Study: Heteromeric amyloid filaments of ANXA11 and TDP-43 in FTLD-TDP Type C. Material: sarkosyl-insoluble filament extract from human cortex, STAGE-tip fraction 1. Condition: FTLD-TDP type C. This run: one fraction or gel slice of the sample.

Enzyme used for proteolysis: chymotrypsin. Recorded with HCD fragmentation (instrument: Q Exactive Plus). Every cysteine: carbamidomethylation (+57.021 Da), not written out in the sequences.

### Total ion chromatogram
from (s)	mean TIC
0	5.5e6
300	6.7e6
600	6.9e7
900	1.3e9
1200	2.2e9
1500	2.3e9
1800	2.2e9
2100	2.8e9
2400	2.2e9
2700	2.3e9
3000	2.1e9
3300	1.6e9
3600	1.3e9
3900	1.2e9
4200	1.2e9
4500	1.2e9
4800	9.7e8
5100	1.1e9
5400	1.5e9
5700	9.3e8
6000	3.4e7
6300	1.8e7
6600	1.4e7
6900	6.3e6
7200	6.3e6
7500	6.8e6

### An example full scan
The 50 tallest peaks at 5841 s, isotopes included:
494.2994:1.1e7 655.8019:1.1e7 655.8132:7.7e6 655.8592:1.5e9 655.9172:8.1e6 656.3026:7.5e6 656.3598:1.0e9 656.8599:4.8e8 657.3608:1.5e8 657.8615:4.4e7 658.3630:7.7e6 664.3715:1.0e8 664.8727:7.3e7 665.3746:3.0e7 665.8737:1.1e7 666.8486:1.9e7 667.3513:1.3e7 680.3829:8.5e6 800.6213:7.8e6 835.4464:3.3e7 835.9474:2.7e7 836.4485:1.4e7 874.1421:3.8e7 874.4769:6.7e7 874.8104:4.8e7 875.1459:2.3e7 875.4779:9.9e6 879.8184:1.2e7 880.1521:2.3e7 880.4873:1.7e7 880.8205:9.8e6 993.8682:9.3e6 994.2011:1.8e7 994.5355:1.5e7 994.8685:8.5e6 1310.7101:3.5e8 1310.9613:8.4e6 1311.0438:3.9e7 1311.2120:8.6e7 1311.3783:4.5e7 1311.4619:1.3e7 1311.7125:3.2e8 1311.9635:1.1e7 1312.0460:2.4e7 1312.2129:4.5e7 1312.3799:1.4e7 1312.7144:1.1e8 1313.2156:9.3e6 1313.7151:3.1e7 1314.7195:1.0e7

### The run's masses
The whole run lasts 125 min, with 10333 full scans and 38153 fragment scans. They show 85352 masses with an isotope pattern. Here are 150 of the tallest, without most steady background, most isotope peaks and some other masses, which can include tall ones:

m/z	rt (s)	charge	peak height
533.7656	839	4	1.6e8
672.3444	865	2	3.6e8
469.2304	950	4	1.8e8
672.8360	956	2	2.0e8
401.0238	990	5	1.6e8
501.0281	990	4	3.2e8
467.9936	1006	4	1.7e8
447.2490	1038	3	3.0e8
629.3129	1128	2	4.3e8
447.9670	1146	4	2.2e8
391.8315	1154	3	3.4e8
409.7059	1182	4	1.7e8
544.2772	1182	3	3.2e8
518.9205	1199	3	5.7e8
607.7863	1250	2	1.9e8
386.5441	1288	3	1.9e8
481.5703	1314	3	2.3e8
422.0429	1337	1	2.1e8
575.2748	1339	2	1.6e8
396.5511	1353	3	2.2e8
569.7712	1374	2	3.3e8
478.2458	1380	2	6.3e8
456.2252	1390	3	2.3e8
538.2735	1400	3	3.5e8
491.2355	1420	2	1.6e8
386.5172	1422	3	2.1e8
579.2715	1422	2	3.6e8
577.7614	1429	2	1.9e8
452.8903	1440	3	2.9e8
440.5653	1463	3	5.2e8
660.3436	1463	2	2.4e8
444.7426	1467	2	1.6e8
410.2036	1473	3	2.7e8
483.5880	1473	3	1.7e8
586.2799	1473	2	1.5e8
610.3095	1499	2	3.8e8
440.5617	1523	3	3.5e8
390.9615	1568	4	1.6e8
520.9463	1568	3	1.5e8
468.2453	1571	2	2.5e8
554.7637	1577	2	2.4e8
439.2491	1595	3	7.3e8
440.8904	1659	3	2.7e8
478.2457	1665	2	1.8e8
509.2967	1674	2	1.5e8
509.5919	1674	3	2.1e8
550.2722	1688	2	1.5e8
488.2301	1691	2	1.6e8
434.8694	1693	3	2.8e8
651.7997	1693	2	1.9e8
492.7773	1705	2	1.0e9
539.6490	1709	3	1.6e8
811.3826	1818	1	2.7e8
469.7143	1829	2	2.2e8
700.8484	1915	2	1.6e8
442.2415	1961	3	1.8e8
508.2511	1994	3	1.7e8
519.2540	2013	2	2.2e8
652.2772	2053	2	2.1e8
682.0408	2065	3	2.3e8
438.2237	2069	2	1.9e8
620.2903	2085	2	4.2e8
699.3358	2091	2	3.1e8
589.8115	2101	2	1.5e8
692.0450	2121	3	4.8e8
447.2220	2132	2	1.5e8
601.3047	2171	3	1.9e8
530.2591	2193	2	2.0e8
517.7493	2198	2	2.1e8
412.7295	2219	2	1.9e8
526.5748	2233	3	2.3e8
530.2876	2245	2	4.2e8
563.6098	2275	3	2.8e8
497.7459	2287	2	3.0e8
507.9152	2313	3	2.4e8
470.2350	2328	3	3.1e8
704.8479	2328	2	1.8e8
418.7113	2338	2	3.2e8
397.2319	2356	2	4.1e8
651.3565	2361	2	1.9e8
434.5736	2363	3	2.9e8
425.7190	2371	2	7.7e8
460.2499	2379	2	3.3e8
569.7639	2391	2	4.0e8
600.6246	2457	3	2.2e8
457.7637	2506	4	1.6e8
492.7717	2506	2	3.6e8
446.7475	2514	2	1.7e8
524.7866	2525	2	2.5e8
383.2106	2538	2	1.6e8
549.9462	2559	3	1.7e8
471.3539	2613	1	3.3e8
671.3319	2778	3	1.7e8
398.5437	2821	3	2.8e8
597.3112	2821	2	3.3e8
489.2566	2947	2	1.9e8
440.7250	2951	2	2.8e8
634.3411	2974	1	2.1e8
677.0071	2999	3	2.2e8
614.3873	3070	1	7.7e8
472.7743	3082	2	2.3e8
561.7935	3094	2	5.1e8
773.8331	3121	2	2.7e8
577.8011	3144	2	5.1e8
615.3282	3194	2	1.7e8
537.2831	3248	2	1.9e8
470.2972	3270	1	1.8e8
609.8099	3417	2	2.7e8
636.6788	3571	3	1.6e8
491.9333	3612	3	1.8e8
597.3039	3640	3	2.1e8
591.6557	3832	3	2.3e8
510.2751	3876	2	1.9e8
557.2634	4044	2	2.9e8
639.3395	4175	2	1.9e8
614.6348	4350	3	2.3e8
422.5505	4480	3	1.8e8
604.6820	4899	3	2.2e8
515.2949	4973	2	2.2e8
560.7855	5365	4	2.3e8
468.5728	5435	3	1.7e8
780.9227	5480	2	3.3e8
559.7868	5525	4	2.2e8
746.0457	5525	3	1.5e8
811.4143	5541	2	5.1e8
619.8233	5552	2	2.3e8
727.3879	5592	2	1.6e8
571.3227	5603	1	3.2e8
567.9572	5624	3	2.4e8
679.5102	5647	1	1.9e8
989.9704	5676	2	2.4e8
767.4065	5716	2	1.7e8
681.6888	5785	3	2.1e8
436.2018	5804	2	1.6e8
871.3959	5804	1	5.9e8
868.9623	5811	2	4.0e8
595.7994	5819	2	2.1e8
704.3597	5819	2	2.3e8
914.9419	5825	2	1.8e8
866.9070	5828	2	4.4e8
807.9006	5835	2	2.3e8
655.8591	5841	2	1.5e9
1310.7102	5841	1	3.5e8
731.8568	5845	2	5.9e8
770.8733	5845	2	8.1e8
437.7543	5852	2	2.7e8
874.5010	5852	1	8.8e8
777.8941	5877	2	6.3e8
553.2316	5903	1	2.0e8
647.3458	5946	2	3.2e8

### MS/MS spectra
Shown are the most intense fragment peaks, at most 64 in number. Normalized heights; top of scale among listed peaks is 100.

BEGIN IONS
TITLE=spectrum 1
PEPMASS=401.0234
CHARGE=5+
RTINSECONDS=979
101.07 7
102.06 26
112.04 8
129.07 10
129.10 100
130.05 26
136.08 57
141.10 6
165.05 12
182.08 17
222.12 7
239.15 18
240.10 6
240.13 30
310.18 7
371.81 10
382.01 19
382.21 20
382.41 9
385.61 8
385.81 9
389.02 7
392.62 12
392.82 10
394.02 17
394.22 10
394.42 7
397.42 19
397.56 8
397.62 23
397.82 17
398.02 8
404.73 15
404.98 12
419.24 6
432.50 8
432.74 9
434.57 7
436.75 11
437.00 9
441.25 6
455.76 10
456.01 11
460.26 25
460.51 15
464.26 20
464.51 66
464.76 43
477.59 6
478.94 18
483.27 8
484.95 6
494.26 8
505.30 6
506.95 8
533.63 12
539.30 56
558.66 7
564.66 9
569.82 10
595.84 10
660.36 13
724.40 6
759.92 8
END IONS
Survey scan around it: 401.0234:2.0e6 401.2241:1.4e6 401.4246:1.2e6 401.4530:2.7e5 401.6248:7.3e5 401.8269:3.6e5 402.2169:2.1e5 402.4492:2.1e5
Assignments: 182.08 (y1), 310.18 (y2), 595.84 (y10++), 397.56 (y10+++), 660.36 (y11++), 724.40 (y12++), 759.92 (y13++), 506.95 (y13+++), 539.30 (y14+++), 130.05 (b1), 441.25 (b12+++), 240.10 (b2-H2O), 102.06 (a1), 397.42 (precursor-H2O^5), 397.62 (precursor-NH3^5), 101.07 (immonium Q), 136.08 (immonium Y), 397.82 (precursor-NH3^5 13C), 398.02 (precursor-NH3^5 13C2)
Peptide call: (ac)-SQKPAKEGPRLSKNQKY (99%)
From: Myelin-associated oligodendrocyte basic protein (MOBP, Q13875)

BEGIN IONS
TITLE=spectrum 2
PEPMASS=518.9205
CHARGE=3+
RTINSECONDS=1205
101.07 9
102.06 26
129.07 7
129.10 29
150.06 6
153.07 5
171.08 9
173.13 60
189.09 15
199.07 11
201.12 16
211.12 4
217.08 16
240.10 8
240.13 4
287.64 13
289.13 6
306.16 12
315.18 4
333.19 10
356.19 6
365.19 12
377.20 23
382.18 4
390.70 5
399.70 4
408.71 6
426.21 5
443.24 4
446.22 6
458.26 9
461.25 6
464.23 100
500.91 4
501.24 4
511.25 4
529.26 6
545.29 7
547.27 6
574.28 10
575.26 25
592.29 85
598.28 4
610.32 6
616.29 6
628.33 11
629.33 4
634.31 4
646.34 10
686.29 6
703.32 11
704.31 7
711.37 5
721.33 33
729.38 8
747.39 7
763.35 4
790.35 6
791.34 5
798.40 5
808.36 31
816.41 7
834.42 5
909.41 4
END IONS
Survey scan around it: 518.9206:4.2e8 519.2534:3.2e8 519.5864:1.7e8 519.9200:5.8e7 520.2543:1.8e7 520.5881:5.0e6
Assignments: 150.06 (y1), 306.16 (y2), 377.20 (y3), 464.23 (y4), 592.29 (y5), 721.33 (y6), 808.36 (y7), 909.41 (y8), 201.12 (b2), 458.26 (b4), 545.29 (b5), 646.34 (b6), 747.39 (b7), 834.42 (b8), 289.13 (y2-NH3), 574.28 (y5-H2O), 575.26 (y5-NH3), 287.64 (y5-H2O++), 703.32 (y6-H2O), 790.35 (y7-H2O), 791.34 (y7-NH3), 628.33 (b6-H2O), 729.38 (b7-H2O), 365.19 (b7-H2O++), 816.41 (b8-H2O), 408.71 (b8-H2O++), 616.29 (b12-H2O++), 173.13 (a2), 171.08 (internal-ST-H2O), 189.09 (internal-ST), 199.07 (internal-ES-H2O), 217.08 (internal-ES), 315.18 (internal-SAR), 443.24 (internal-QSAR), 446.22 (internal-KEST), 101.07 (immonium Q), 102.06 (immonium E)
Peptide call: SLKESTTSEQSARM (99%)
From: ATP synthase F(1) complex subunit gamma, mitochondrial (ATP5F1C, P36542)

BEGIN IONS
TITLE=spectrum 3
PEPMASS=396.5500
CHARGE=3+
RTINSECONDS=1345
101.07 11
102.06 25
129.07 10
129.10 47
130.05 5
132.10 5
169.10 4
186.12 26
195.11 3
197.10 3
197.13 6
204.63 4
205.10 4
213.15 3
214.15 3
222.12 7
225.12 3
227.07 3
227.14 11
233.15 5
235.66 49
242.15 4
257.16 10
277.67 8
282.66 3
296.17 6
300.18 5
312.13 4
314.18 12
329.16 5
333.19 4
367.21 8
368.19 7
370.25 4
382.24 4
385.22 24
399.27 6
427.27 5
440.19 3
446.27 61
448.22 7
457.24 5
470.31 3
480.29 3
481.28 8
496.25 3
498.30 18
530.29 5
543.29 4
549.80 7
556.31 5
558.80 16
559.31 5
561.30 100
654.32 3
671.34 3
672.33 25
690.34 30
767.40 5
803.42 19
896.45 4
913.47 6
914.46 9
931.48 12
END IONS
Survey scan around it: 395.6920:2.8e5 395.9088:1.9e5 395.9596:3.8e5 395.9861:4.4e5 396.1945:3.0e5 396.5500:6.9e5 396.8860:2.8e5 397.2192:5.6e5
Assignments: 132.10 (y1), 233.15 (y2), 446.27 (y4), 561.30 (y5), 690.34 (y6), 803.42 (y7), 931.48 (y8), 530.29 (y9++), 558.80 (y10++), 129.07 (b2), 257.16 (b3), 385.22 (b4), 498.30 (b5), 186.12 (y3-H2O++), 543.29 (y5-H2O), 672.33 (y6-H2O), 913.47 (y8-H2O), 914.46 (y8-NH3), 457.24 (y8-H2O++), 549.80 (y10-H2O++), 367.21 (b4-H2O), 368.19 (b4-NH3), 480.29 (b5-H2O), 481.28 (b5-NH3), 101.07 (a2), 470.31 (a5), 214.15 (internal-QL-CO), 242.15 (internal-QL), 314.18 (internal-GKQ), 329.16 (internal-DGR), 370.25 (internal-KQL), 427.27 (internal-GKQL), 102.06 (immonium E)
Peptide call: AGKQLEDGRTL (99%)
From: Ubiquitin-ribosomal protein eS31 fusion protein (RPS27A, P62979) (or a close relative)

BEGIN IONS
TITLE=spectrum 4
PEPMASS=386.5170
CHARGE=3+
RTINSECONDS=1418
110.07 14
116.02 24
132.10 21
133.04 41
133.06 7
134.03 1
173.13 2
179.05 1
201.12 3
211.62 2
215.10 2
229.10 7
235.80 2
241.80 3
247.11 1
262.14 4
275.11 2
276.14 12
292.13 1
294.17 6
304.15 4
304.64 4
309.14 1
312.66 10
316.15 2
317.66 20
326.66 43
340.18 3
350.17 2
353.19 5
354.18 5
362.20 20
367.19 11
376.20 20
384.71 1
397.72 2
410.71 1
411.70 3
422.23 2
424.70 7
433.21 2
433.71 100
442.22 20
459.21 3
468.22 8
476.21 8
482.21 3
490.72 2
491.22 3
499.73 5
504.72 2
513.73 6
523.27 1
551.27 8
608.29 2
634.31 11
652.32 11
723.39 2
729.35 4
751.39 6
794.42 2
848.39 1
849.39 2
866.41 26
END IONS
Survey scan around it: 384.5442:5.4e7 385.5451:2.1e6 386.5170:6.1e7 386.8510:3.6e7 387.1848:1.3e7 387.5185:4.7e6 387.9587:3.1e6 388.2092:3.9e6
Assignments: 132.10 (y1), 292.13 (y2), 294.17 (b2), 422.23 (b3), 211.62 (b3++), 551.27 (b4), 276.14 (b4++), 652.32 (b5), 326.66 (b5++), 751.39 (b6), 376.20 (b6++), 866.41 (b7), 433.71 (b7++), 513.73 (b8++), 634.31 (b5-H2O), 317.66 (b5-H2O++), 367.19 (b6-H2O++), 848.39 (b7-H2O), 849.39 (b7-NH3), 424.70 (b7-H2O++), 504.72 (b8-H2O++), 523.27 (a4), 723.39 (a6), 173.13 (internal-TV-CO), 201.12 (internal-TV), 215.10 (internal-VD), 316.15 (internal-TVD), 110.07 (immonium H), 133.04 (immonium C(cam))
Peptide call: HRQETVDCL (99%)
From: Calcium/calmodulin-dependent protein kinase type II subunit alpha (CAMK2A, Q9UQM7) (or a close relative)

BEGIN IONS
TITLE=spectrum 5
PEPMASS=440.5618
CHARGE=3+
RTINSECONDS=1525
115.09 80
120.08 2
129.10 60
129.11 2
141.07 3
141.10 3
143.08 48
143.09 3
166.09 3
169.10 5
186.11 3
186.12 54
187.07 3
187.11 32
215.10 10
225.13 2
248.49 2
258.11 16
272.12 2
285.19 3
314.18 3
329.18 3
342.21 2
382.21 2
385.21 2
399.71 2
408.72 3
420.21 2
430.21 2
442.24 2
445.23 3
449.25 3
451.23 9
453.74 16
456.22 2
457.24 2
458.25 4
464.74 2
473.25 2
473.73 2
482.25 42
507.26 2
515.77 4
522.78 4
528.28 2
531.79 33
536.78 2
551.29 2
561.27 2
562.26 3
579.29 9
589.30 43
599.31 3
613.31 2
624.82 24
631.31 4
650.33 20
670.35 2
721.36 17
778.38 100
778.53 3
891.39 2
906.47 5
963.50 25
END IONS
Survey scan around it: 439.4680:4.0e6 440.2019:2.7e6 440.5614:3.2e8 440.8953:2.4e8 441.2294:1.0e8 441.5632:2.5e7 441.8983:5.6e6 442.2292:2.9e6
Assignments: 166.09 (y1), 451.23 (y3), 579.29 (y4), 650.33 (y5), 721.36 (y6), 778.38 (y7), 906.47 (y8), 453.74 (y8++), 963.50 (y9), 482.25 (y9++), 531.79 (y10++), 589.30 (y11++), 624.82 (y12++), 143.08 (b2), 258.11 (b3), 599.31 (b7), 670.35 (b8), 561.27 (y4-H2O), 562.26 (y4-NH3), 445.23 (y8-NH3++), 473.25 (y9-H2O++), 522.78 (y10-H2O++), 115.09 (a2), 186.12 (internal-GK), 187.07 (internal-AD), 187.11 (internal-DV-CO), 215.10 (internal-DV), 272.12 (internal-DVG), 285.19 (internal-VGK), 314.18 (internal-GKGA), 342.21 (internal-VGKG), 120.08 (immonium F), 129.11 (immonium R)
Peptide call: AADVGKGAAQREF (99%)
From: ADP/ATP translocase 1 (SLC25A4, P12235)

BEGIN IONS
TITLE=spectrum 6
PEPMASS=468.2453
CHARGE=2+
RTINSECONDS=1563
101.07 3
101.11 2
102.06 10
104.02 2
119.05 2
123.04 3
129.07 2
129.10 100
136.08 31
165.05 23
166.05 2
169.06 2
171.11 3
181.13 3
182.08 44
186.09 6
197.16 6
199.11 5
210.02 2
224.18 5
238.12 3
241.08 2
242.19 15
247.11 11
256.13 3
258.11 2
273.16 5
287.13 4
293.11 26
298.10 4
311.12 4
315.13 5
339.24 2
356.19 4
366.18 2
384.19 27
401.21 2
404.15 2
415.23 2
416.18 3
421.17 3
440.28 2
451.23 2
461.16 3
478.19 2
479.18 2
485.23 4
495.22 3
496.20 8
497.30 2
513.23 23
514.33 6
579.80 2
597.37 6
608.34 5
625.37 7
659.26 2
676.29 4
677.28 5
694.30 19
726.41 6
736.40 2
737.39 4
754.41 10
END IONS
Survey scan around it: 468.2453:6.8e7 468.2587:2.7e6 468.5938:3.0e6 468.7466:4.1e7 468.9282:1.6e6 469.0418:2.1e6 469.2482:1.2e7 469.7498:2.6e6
Assignments: 182.08 (y1), 311.12 (y2), 496.20 (y4), 694.30 (y6), 242.19 (b2), 339.24 (b3), 440.28 (b4), 497.30 (b5), 625.37 (b6), 754.41 (b7), 293.11 (y2-H2O), 421.17 (y3-H2O), 478.19 (y4-H2O), 479.18 (y4-NH3), 676.29 (y6-H2O), 677.28 (y6-NH3), 224.18 (b2-H2O), 608.34 (b6-NH3), 736.40 (b7-H2O), 737.39 (b7-NH3), 101.11 (a1), 597.37 (a6), 726.41 (a7), 238.12 (internal-PTG-H2O), 256.13 (internal-PTG), 287.13 (internal-TGQ), 315.13 (internal-GQE), 384.19 (internal-PTGQ), 416.18 (internal-TGQE), 513.23 (internal-PTGQE), 101.07 (immonium Q), 102.06 (immonium E), 136.08 (immonium Y)
Peptide call: KIPTGQEY (99%)
From: Calcium/calmodulin-dependent protein kinase type II subunit delta (CAMK2D, Q13557)

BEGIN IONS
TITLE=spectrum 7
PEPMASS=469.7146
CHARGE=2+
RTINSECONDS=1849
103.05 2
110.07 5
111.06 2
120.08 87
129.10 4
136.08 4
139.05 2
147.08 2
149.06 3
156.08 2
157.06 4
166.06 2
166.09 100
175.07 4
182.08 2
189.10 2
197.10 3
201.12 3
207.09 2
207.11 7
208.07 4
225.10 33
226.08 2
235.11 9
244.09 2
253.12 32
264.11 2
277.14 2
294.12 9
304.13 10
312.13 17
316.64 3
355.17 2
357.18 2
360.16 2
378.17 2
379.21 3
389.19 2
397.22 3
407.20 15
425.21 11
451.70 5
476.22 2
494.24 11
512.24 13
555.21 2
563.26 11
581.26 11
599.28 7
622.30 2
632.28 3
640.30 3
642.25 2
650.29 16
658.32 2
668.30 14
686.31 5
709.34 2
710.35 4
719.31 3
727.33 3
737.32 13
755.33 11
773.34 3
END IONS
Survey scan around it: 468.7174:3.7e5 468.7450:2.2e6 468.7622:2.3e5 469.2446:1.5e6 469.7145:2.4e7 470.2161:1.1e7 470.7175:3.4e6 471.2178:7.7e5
Assignments: 166.09 (y1), 253.12 (y2), 225.10 (b2), 312.13 (b3), 425.21 (b4), 512.24 (b5), 599.28 (b6), 686.31 (b7), 773.34 (b8), 235.11 (y2-H2O), 207.09 (b2-H2O), 294.12 (b3-H2O), 407.20 (b4-H2O), 494.24 (b5-H2O), 581.26 (b6-H2O), 668.30 (b7-H2O), 755.33 (b8-H2O), 378.17 (b8-H2O++), 197.10 (a2), 397.22 (a4), 658.32 (a7), 147.08 (internal-SS-CO), 157.06 (internal-SS-H2O), 175.07 (internal-SS), 201.12 (internal-SI), 110.07 (immonium H), 120.08 (immonium F)
Peptide call: SHSISSSSF (99%)
From: Reticulon-3 (RTN3, O95197)

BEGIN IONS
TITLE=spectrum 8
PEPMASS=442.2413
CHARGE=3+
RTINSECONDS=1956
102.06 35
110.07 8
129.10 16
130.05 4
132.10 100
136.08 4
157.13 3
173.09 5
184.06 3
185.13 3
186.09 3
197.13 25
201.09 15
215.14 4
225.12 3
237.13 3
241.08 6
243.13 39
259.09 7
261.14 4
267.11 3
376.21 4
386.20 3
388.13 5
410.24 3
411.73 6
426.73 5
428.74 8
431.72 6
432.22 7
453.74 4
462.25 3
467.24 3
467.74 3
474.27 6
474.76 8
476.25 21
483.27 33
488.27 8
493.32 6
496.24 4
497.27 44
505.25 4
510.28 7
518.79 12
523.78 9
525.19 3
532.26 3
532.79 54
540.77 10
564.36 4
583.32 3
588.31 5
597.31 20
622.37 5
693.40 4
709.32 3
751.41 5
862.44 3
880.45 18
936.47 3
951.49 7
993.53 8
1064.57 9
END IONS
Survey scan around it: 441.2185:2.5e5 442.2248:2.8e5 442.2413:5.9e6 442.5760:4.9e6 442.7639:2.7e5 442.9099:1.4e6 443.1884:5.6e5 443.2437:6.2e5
Assignments: 132.10 (y1), 261.14 (y2), 129.10 (b2++), 493.32 (b4), 622.37 (b5), 751.41 (b6), 376.21 (b6++), 880.45 (b7), 993.53 (b8), 497.27 (b8++), 1064.57 (b9), 532.79 (b9++), 597.31 (b10++), 243.13 (y2-H2O), 862.44 (b7-H2O), 431.72 (b7-H2O++), 432.22 (b7-NH3++), 488.27 (b8-H2O++), 523.78 (b9-H2O++), 588.31 (b10-H2O++), 157.13 (internal-IA-CO), 173.09 (internal-AE-CO), 185.13 (internal-IA), 201.09 (internal-AE), 237.13 (internal-VH), 241.08 (internal-EE-H2O), 259.09 (internal-EE), 267.11 (internal-HE), 388.13 (internal-EEE), 525.19 (internal-HEEE), 102.06 (immonium E), 110.07 (immonium H)
Peptide call: KKVHEEEIAEL (99%)
From: Neurofilament light polypeptide (NEFL, P07196)

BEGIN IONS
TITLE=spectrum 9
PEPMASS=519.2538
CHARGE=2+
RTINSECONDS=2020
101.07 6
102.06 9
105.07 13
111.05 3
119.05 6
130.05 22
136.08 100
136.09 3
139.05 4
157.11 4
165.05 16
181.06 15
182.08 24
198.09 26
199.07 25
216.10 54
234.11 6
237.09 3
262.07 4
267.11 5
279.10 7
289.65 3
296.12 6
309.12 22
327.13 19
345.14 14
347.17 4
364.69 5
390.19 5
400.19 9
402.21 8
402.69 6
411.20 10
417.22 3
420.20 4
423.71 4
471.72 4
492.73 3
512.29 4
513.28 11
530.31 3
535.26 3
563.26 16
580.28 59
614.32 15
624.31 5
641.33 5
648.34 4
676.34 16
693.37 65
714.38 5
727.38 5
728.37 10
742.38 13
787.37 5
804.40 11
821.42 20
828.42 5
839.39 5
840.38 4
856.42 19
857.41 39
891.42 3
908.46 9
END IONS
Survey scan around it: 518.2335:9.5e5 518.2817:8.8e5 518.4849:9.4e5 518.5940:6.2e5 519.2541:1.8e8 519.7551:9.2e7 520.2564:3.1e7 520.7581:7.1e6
Assignments: 182.08 (y1), 296.12 (y2), 580.28 (y4), 693.37 (y5), 821.42 (y6), 908.46 (y7), 130.05 (b1), 345.14 (b3), 614.32 (b5), 742.38 (b6), 856.42 (b7), 279.10 (y2-NH3), 563.26 (y4-NH3), 676.34 (y5-NH3), 804.40 (y6-NH3), 891.42 (y7-NH3), 199.07 (b2-H2O), 327.13 (b3-H2O), 839.39 (b7-NH3), 420.20 (b7-NH3++), 102.06 (a1), 714.38 (a6), 198.09 (internal-SQ-H2O), 216.10 (internal-SQ), 512.29 (internal-IRQN), 101.07 (immonium Q), 136.08 (immonium Y)
Peptide call: (ac)-SSQIRQNY (99%)
From: Ferritin light chain (FTL, P02792)

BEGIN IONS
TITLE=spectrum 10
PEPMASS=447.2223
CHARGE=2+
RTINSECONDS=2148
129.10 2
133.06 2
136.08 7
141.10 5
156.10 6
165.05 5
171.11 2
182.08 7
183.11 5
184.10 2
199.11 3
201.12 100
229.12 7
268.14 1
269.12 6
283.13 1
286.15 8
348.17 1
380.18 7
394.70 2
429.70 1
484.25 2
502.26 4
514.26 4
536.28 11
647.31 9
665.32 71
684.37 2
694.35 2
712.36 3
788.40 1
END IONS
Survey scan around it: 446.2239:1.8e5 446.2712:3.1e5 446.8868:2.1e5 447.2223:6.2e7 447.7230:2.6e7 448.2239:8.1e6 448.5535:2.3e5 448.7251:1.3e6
Assignments: 182.08 (y1), 283.13 (y2), 380.18 (y3), 536.28 (y4), 665.32 (y5), 229.12 (b2), 514.26 (b4), 712.36 (b6), 647.31 (y5-H2O), 694.35 (b6-H2O), 348.17 (b6-NH3++), 201.12 (a2), 684.37 (a6), 171.11 (internal-PT-CO), 199.11 (internal-PT), 268.14 (internal-ER-H2O), 286.15 (internal-ER), 484.25 (internal-ERPT), 136.08 (immonium Y)
Peptide call: DIERPTY (99%)
From: Tubulin alpha-1A chain (TUBA1A, Q71U36) (or a close relative)

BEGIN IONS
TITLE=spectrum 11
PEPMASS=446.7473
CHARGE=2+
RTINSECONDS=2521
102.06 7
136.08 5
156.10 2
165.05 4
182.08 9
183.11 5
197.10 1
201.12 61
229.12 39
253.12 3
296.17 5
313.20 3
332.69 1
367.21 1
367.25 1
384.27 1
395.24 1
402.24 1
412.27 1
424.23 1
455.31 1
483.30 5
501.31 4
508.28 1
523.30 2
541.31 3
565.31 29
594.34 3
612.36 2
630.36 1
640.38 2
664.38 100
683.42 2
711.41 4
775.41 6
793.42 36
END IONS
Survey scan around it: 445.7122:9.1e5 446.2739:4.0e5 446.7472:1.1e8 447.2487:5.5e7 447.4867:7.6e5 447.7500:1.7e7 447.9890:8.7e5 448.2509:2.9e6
Assignments: 182.08 (y1), 253.12 (y2), 508.28 (y4), 565.31 (y5), 664.38 (y6), 332.69 (y6++), 793.42 (y7), 229.12 (b2), 541.31 (b5), 640.38 (b6), 711.41 (b7), 775.41 (y7-H2O), 523.30 (b5-H2O), 201.12 (a2), 683.42 (a7), 313.20 (internal-VGR), 412.27 (internal-VGRV), 102.06 (immonium E), 136.08 (immonium Y)
Peptide call: VEVGRVAY (99%)
From: Large ribosomal subunit protein eL14 (RPL14, P50914)

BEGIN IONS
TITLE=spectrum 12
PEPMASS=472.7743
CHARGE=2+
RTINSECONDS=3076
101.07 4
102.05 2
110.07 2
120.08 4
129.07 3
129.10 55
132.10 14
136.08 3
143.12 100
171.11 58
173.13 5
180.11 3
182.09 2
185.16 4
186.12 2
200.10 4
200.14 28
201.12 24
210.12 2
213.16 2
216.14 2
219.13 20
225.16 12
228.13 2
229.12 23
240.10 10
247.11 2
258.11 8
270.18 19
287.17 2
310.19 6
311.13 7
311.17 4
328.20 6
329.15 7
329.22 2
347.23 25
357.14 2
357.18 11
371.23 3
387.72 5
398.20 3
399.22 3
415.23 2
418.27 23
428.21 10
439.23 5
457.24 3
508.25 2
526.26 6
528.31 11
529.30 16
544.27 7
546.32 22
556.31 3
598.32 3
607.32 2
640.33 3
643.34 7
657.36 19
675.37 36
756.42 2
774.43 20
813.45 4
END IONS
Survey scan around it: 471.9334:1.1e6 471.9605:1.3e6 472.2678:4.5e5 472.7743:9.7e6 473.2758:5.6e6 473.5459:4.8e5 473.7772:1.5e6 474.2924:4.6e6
Assignments: 132.10 (y1), 219.13 (y2), 347.23 (y3), 418.27 (y4), 546.32 (y5), 675.37 (y6), 774.43 (y7), 387.72 (y7++), 171.11 (b2), 270.18 (b3), 399.22 (b4), 598.32 (b6), 813.45 (b8), 201.12 (y2-H2O), 329.22 (y3-H2O), 528.31 (y5-H2O), 529.30 (y5-NH3), 657.36 (y6-H2O), 756.42 (y7-H2O), 143.12 (a2), 371.23 (a4), 185.16 (internal-LV-CO), 200.10 (internal-QA), 200.14 (internal-AK), 213.16 (internal-LV), 216.14 (internal-KS), 229.12 (internal-VE), 240.10 (internal-EQ-H2O), 258.11 (internal-EQ), 287.17 (internal-AKS), 311.13 (internal-EQA-H2O), 328.20 (internal-QAK), 329.15 (internal-EQA), 357.18 (internal-VEQ), 415.23 (internal-QAKS), 428.21 (internal-VEQA), 457.24 (internal-EQAK), 101.07 (immonium Q), 102.05 (immonium E)
Peptide call: GLVEQAKSL (99%)
From: Calcium/calmodulin-dependent protein kinase type II subunit beta (CAMK2B, Q13554)

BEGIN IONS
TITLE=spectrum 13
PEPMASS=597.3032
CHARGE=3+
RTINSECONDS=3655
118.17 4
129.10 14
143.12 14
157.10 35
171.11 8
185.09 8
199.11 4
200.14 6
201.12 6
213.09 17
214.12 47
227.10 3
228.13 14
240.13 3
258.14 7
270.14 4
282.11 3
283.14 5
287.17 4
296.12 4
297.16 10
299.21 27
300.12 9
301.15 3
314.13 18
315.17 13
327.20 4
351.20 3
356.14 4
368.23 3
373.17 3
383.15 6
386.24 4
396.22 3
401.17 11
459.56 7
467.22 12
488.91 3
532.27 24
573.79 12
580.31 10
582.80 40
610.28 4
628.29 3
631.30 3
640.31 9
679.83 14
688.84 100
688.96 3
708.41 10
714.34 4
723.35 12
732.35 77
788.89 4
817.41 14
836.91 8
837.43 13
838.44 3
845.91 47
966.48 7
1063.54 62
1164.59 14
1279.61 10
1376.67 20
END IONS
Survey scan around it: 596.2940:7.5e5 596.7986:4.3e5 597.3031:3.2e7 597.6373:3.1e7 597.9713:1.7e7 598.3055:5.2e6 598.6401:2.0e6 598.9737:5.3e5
Assignments: 467.22 (y3), 580.31 (y4), 708.41 (y5), 966.48 (y7), 1063.54 (y8), 532.27 (y8++), 1164.59 (y9), 582.80 (y9++), 1279.61 (y10), 640.31 (y10++), 1376.67 (y11), 688.84 (y11++), 732.35 (y12++), 788.89 (y13++), 817.41 (y14++), 845.91 (y15++), 157.10 (b2), 214.12 (b3), 327.20 (b4), 573.79 (y9-H2O++), 631.30 (y10-H2O++), 679.83 (y11-H2O++), 723.35 (y12-H2O++), 836.91 (y15-H2O++), 396.22 (b5-H2O), 129.10 (a2), 299.21 (a4), 143.12 (internal-GL-CO), 171.11 (internal-GL), 185.09 (internal-SP), 199.11 (internal-TP), 201.12 (internal-LS), 213.09 (internal-PD), 227.10 (internal-PE), 228.13 (internal-GGL), 240.13 (internal-EK-H2O), 258.14 (internal-EK), 282.11 (internal-SPD-H2O), 296.12 (internal-PDT-H2O), 300.12 (internal-SPD), 314.13 (internal-PDT), 315.17 (internal-GGLS), 356.14 (internal-PEE), 401.17 (internal-SPDT)
Peptide call: VGGLSPDTPEEKIREY (99%)
From: Heterogeneous nuclear ribonucleoprotein D0 (HNRNPD, Q14103)

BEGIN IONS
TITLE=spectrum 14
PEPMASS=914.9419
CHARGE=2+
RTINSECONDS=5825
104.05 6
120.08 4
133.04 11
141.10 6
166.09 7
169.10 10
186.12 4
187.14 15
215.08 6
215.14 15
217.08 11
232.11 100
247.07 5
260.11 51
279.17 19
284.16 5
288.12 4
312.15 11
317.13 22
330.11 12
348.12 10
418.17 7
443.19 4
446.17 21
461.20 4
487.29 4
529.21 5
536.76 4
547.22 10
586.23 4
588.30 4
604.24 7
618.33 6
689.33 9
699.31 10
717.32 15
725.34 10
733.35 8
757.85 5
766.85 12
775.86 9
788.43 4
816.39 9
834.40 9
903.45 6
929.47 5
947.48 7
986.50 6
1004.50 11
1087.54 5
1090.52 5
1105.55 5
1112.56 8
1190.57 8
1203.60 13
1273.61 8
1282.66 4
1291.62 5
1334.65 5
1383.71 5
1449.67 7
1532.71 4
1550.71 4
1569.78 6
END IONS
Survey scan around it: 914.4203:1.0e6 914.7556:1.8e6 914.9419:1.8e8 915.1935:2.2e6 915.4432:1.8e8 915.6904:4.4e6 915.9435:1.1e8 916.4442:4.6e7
Assignments: 166.09 (y1), 279.17 (y2), 1112.56 (y10), 1282.66 (y12), 1383.71 (y13), 1569.78 (y15), 260.11 (b2), 317.13 (b3), 446.17 (b4), 547.22 (b5), 604.24 (b6), 717.32 (b7), 1090.52 (b11), 1203.60 (b12), 1334.65 (b13), 1449.67 (b14), 725.34 (b14++), 1550.71 (b15), 775.86 (b15++), 529.21 (b5-H2O), 586.23 (b6-H2O), 699.31 (b7-H2O), 536.76 (b11-H2O++), 1532.71 (b15-H2O), 766.85 (b15-H2O++), 133.04 (a1), 232.11 (a2), 418.17 (a4), 689.33 (a7), 186.12 (internal-GK), 187.14 (internal-TL-CO), 215.14 (internal-TL), 217.08 (internal-DT), 247.07 (internal-MD), 288.12 (internal-GET), 330.11 (internal-MDT-H2O), 348.12 (internal-MDT), 461.20 (internal-TLMD), 104.05 (immonium M), 120.08 (immonium F)
Peptide call: CVGETGLGKSTLMDTLF (50%); CVGETGIGKSTLMDTLF (50%)
From: Septin-11 (SEPTIN11, Q9NVA2) (or a close relative)

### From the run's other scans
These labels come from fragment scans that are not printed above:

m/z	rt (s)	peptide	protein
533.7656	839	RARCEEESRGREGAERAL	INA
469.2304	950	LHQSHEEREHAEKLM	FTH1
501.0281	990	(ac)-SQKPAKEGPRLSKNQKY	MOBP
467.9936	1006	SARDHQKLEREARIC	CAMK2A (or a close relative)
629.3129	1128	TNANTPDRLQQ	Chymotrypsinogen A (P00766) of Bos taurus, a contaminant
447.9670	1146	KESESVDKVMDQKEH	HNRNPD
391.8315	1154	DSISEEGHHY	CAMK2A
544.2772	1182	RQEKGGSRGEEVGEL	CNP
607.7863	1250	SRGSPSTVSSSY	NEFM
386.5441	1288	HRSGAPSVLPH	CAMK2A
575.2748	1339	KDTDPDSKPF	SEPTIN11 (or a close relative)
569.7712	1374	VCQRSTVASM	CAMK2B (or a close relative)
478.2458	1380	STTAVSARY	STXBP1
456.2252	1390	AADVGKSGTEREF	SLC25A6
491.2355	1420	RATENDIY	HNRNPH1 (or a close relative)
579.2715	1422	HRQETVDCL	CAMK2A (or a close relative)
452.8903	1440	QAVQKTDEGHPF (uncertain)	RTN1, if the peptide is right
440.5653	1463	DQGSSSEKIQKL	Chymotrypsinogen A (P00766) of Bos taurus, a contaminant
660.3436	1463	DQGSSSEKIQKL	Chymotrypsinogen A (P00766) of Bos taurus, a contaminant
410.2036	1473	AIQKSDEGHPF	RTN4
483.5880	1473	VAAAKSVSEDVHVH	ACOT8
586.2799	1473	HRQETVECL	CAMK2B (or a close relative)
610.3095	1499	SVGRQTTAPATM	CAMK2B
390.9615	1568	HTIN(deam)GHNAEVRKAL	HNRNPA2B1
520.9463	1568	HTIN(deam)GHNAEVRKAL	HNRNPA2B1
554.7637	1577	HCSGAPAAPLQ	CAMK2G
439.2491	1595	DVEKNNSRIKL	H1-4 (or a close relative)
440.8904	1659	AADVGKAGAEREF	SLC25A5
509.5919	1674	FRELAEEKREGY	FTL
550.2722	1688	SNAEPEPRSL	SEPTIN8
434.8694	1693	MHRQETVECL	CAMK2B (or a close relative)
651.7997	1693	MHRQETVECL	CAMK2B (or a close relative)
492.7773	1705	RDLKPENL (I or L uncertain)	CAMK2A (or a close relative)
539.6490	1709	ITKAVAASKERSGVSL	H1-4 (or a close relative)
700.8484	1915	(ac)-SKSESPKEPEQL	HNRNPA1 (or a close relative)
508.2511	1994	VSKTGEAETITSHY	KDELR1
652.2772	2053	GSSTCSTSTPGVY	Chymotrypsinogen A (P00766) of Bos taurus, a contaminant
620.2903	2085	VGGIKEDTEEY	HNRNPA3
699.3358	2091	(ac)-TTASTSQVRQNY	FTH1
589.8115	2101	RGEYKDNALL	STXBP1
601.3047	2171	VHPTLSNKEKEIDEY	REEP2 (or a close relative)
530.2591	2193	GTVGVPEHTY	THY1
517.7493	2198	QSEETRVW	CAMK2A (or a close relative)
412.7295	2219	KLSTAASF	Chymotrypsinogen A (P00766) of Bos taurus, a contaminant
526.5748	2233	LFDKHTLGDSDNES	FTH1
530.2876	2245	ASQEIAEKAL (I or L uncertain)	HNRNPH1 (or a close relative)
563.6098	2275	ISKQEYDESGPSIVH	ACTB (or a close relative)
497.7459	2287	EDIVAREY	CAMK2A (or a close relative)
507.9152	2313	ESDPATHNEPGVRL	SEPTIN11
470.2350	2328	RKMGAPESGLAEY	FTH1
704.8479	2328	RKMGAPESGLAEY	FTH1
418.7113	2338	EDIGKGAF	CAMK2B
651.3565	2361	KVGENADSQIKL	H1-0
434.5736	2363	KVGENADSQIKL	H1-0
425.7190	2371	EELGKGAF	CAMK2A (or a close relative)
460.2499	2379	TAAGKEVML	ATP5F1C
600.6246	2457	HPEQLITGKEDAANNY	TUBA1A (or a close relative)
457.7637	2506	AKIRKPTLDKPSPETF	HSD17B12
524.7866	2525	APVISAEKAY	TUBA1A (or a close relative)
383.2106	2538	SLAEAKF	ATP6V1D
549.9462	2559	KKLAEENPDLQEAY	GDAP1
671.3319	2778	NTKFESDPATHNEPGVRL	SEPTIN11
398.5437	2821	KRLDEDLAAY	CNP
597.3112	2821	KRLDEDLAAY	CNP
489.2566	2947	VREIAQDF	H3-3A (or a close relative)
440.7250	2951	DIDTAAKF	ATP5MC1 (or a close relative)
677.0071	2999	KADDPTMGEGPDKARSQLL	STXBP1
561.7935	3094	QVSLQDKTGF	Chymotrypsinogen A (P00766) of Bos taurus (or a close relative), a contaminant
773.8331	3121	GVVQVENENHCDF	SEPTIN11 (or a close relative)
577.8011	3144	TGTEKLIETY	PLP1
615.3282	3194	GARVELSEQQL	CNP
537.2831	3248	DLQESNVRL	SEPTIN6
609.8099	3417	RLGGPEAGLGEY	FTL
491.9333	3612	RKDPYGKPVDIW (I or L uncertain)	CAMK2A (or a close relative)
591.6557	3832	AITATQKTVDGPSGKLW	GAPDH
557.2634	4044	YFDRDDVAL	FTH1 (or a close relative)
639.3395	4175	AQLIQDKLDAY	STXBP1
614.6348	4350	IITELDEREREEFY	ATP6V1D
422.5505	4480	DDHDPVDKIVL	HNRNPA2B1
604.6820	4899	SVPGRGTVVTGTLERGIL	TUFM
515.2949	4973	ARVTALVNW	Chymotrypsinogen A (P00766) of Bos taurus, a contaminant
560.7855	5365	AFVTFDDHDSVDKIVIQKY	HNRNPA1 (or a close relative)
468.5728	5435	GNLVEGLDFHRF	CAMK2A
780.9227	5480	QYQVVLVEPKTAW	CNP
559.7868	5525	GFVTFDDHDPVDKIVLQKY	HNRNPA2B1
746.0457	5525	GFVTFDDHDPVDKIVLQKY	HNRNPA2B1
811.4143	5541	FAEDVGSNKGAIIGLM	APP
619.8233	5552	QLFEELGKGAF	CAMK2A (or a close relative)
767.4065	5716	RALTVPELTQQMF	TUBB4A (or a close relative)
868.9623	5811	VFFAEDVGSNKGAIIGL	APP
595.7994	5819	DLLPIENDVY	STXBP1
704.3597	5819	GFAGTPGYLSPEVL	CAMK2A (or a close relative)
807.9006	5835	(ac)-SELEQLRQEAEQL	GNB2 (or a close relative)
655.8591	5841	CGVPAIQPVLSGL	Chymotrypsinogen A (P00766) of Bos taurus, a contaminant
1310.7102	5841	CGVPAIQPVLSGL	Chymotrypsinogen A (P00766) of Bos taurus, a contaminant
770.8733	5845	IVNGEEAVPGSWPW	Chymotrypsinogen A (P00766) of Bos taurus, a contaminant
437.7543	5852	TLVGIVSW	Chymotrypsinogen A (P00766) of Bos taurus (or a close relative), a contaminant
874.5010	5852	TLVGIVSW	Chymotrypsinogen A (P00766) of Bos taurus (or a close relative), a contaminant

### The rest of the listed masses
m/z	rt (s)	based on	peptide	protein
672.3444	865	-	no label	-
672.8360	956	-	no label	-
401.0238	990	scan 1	(ac)-SQKPAKEGPRLSKNQKY	MOBP
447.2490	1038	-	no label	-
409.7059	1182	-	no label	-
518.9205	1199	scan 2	SLKESTTSEQSARM	ATP5F1C
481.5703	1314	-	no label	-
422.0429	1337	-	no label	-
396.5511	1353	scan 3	AGKQLEDGRTL	RPS27A (or a close relative)
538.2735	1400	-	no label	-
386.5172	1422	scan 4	HRQETVDCL	CAMK2A (or a close relative)
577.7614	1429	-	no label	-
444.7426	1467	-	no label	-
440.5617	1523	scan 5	AADVGKGAAQREF	SLC25A4
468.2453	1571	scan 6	KIPTGQEY	CAMK2D
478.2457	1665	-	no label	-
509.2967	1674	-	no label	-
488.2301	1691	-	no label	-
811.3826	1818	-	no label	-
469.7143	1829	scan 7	SHSISSSSF	RTN3
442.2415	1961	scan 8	KKVHEEEIAEL	NEFL
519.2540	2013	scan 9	(ac)-SSQIRQNY	FTL
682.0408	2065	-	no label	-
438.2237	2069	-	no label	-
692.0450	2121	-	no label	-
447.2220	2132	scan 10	DIERPTY	TUBA1A (or a close relative)
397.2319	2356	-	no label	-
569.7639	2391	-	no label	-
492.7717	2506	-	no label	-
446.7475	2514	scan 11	VEVGRVAY	RPL14
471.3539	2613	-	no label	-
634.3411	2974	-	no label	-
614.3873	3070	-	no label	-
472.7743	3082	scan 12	GLVEQAKSL	CAMK2B
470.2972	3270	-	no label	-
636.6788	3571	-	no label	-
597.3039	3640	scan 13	VGGLSPDTPEEKIREY	HNRNPD
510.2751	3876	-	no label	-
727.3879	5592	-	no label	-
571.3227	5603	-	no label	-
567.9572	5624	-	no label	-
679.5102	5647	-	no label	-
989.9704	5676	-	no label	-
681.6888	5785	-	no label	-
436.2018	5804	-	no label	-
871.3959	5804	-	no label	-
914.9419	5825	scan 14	CVGETGLGKSTLMDTLF (I or L uncertain)	SEPTIN11 (or a close relative)
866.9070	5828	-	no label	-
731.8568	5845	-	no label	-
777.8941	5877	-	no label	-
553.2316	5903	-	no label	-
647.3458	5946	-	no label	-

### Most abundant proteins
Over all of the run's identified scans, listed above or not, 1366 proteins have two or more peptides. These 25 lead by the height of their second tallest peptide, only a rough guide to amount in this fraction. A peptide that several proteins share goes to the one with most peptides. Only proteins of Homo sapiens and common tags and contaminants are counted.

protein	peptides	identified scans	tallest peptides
Chymotrypsinogen A (P00766, Bos taurus), a common contaminant	50	129	1.5e9 8.1e8 5.2e8
Calcium/calmodulin-dependent protein kinase type II subunit alpha (CAMK2A, Q9UQM7)	115	239	1.0e9 7.7e8 3.6e8
Histone H1.4 (H1-4, P10412) (or a close relative)	13	30	1.3e9 7.3e8 1.6e8
Amyloid-beta precursor protein (APP, P05067)	19	43	5.1e8 4.0e8 1.1e8
2',3'-cyclic-nucleotide 3'-phosphodiesterase (CNP, P09543)	71	201	3.3e8 3.3e8 3.2e8
Calcium/calmodulin-dependent protein kinase type II subunit beta (CAMK2B, Q13554)	41	70	3.8e8 3.3e8 3.2e8
ATP synthase F(1) complex subunit gamma, mitochondrial (ATP5F1C, P36542)	28	70	5.7e8 3.3e8 1.2e8
Ferritin heavy chain (FTH1, P02794)	34	129	3.1e8 3.1e8 2.9e8
Septin-11 (SEPTIN11, Q9NVA2)	65	161	5.3e8 2.7e8 2.4e8
Heterogeneous nuclear ribonucleoprotein A3 (HNRNPA3, P51991)	38	97	4.2e8 2.3e8 1.3e8
Syntaxin-binding protein 1 (STXBP1, P61764)	87	174	6.3e8 2.2e8 2.1e8
Tubulin alpha-1A chain (TUBA1A, Q71U36) (or a close relative)	54	105	2.5e8 2.2e8 1.5e8
Ferritin light chain (FTL, P02792)	27	55	2.7e8 2.2e8 2.1e8
Heterogeneous nuclear ribonucleoprotein D0 (HNRNPD, Q14103)	12	23	2.2e8 2.1e8 9.5e7
Heterogeneous nuclear ribonucleoproteins A2/B1 (HNRNPA2B1, P22626)	50	147	2.2e8 1.8e8 1.6e8
Heterogeneous nuclear ribonucleoprotein A1 (HNRNPA1, P09651)	27	68	2.3e8 1.6e8 1.1e8
Heterogeneous nuclear ribonucleoprotein H (HNRNPH1, P31943)	40	60	4.2e8 1.6e8 1.1e8
V-type proton ATPase subunit D (ATP6V1D, Q9Y5K8)	28	55	2.3e8 1.6e8 7.8e7
Very-long-chain 3-oxoacyl-CoA reductase (HSD17B12, Q53GQ0)	33	65	1.6e8 1.5e8 1.3e8
Acyl-coenzyme A thioesterase 8 (ACOT8, O14734)	33	56	1.7e8 1.5e8 8.0e7
Alpha-internexin (INA, Q16352)	57	86	1.6e8 1.3e8 1.0e8
Neurofilament light polypeptide (NEFL, P07196)	45	69	1.8e8 1.3e8 1.1e8
Tubulin beta-4A chain (TUBB4A, P04350) (or a close relative)	29	56	1.7e8 1.3e8 6.5e7
Elongation factor Tu, mitochondrial (TUFM, P49411)	48	95	2.2e8 1.2e8 8.8e7
Septin-8 (SEPTIN8, Q92599)	38	66	1.5e8 1.2e8 1.1e8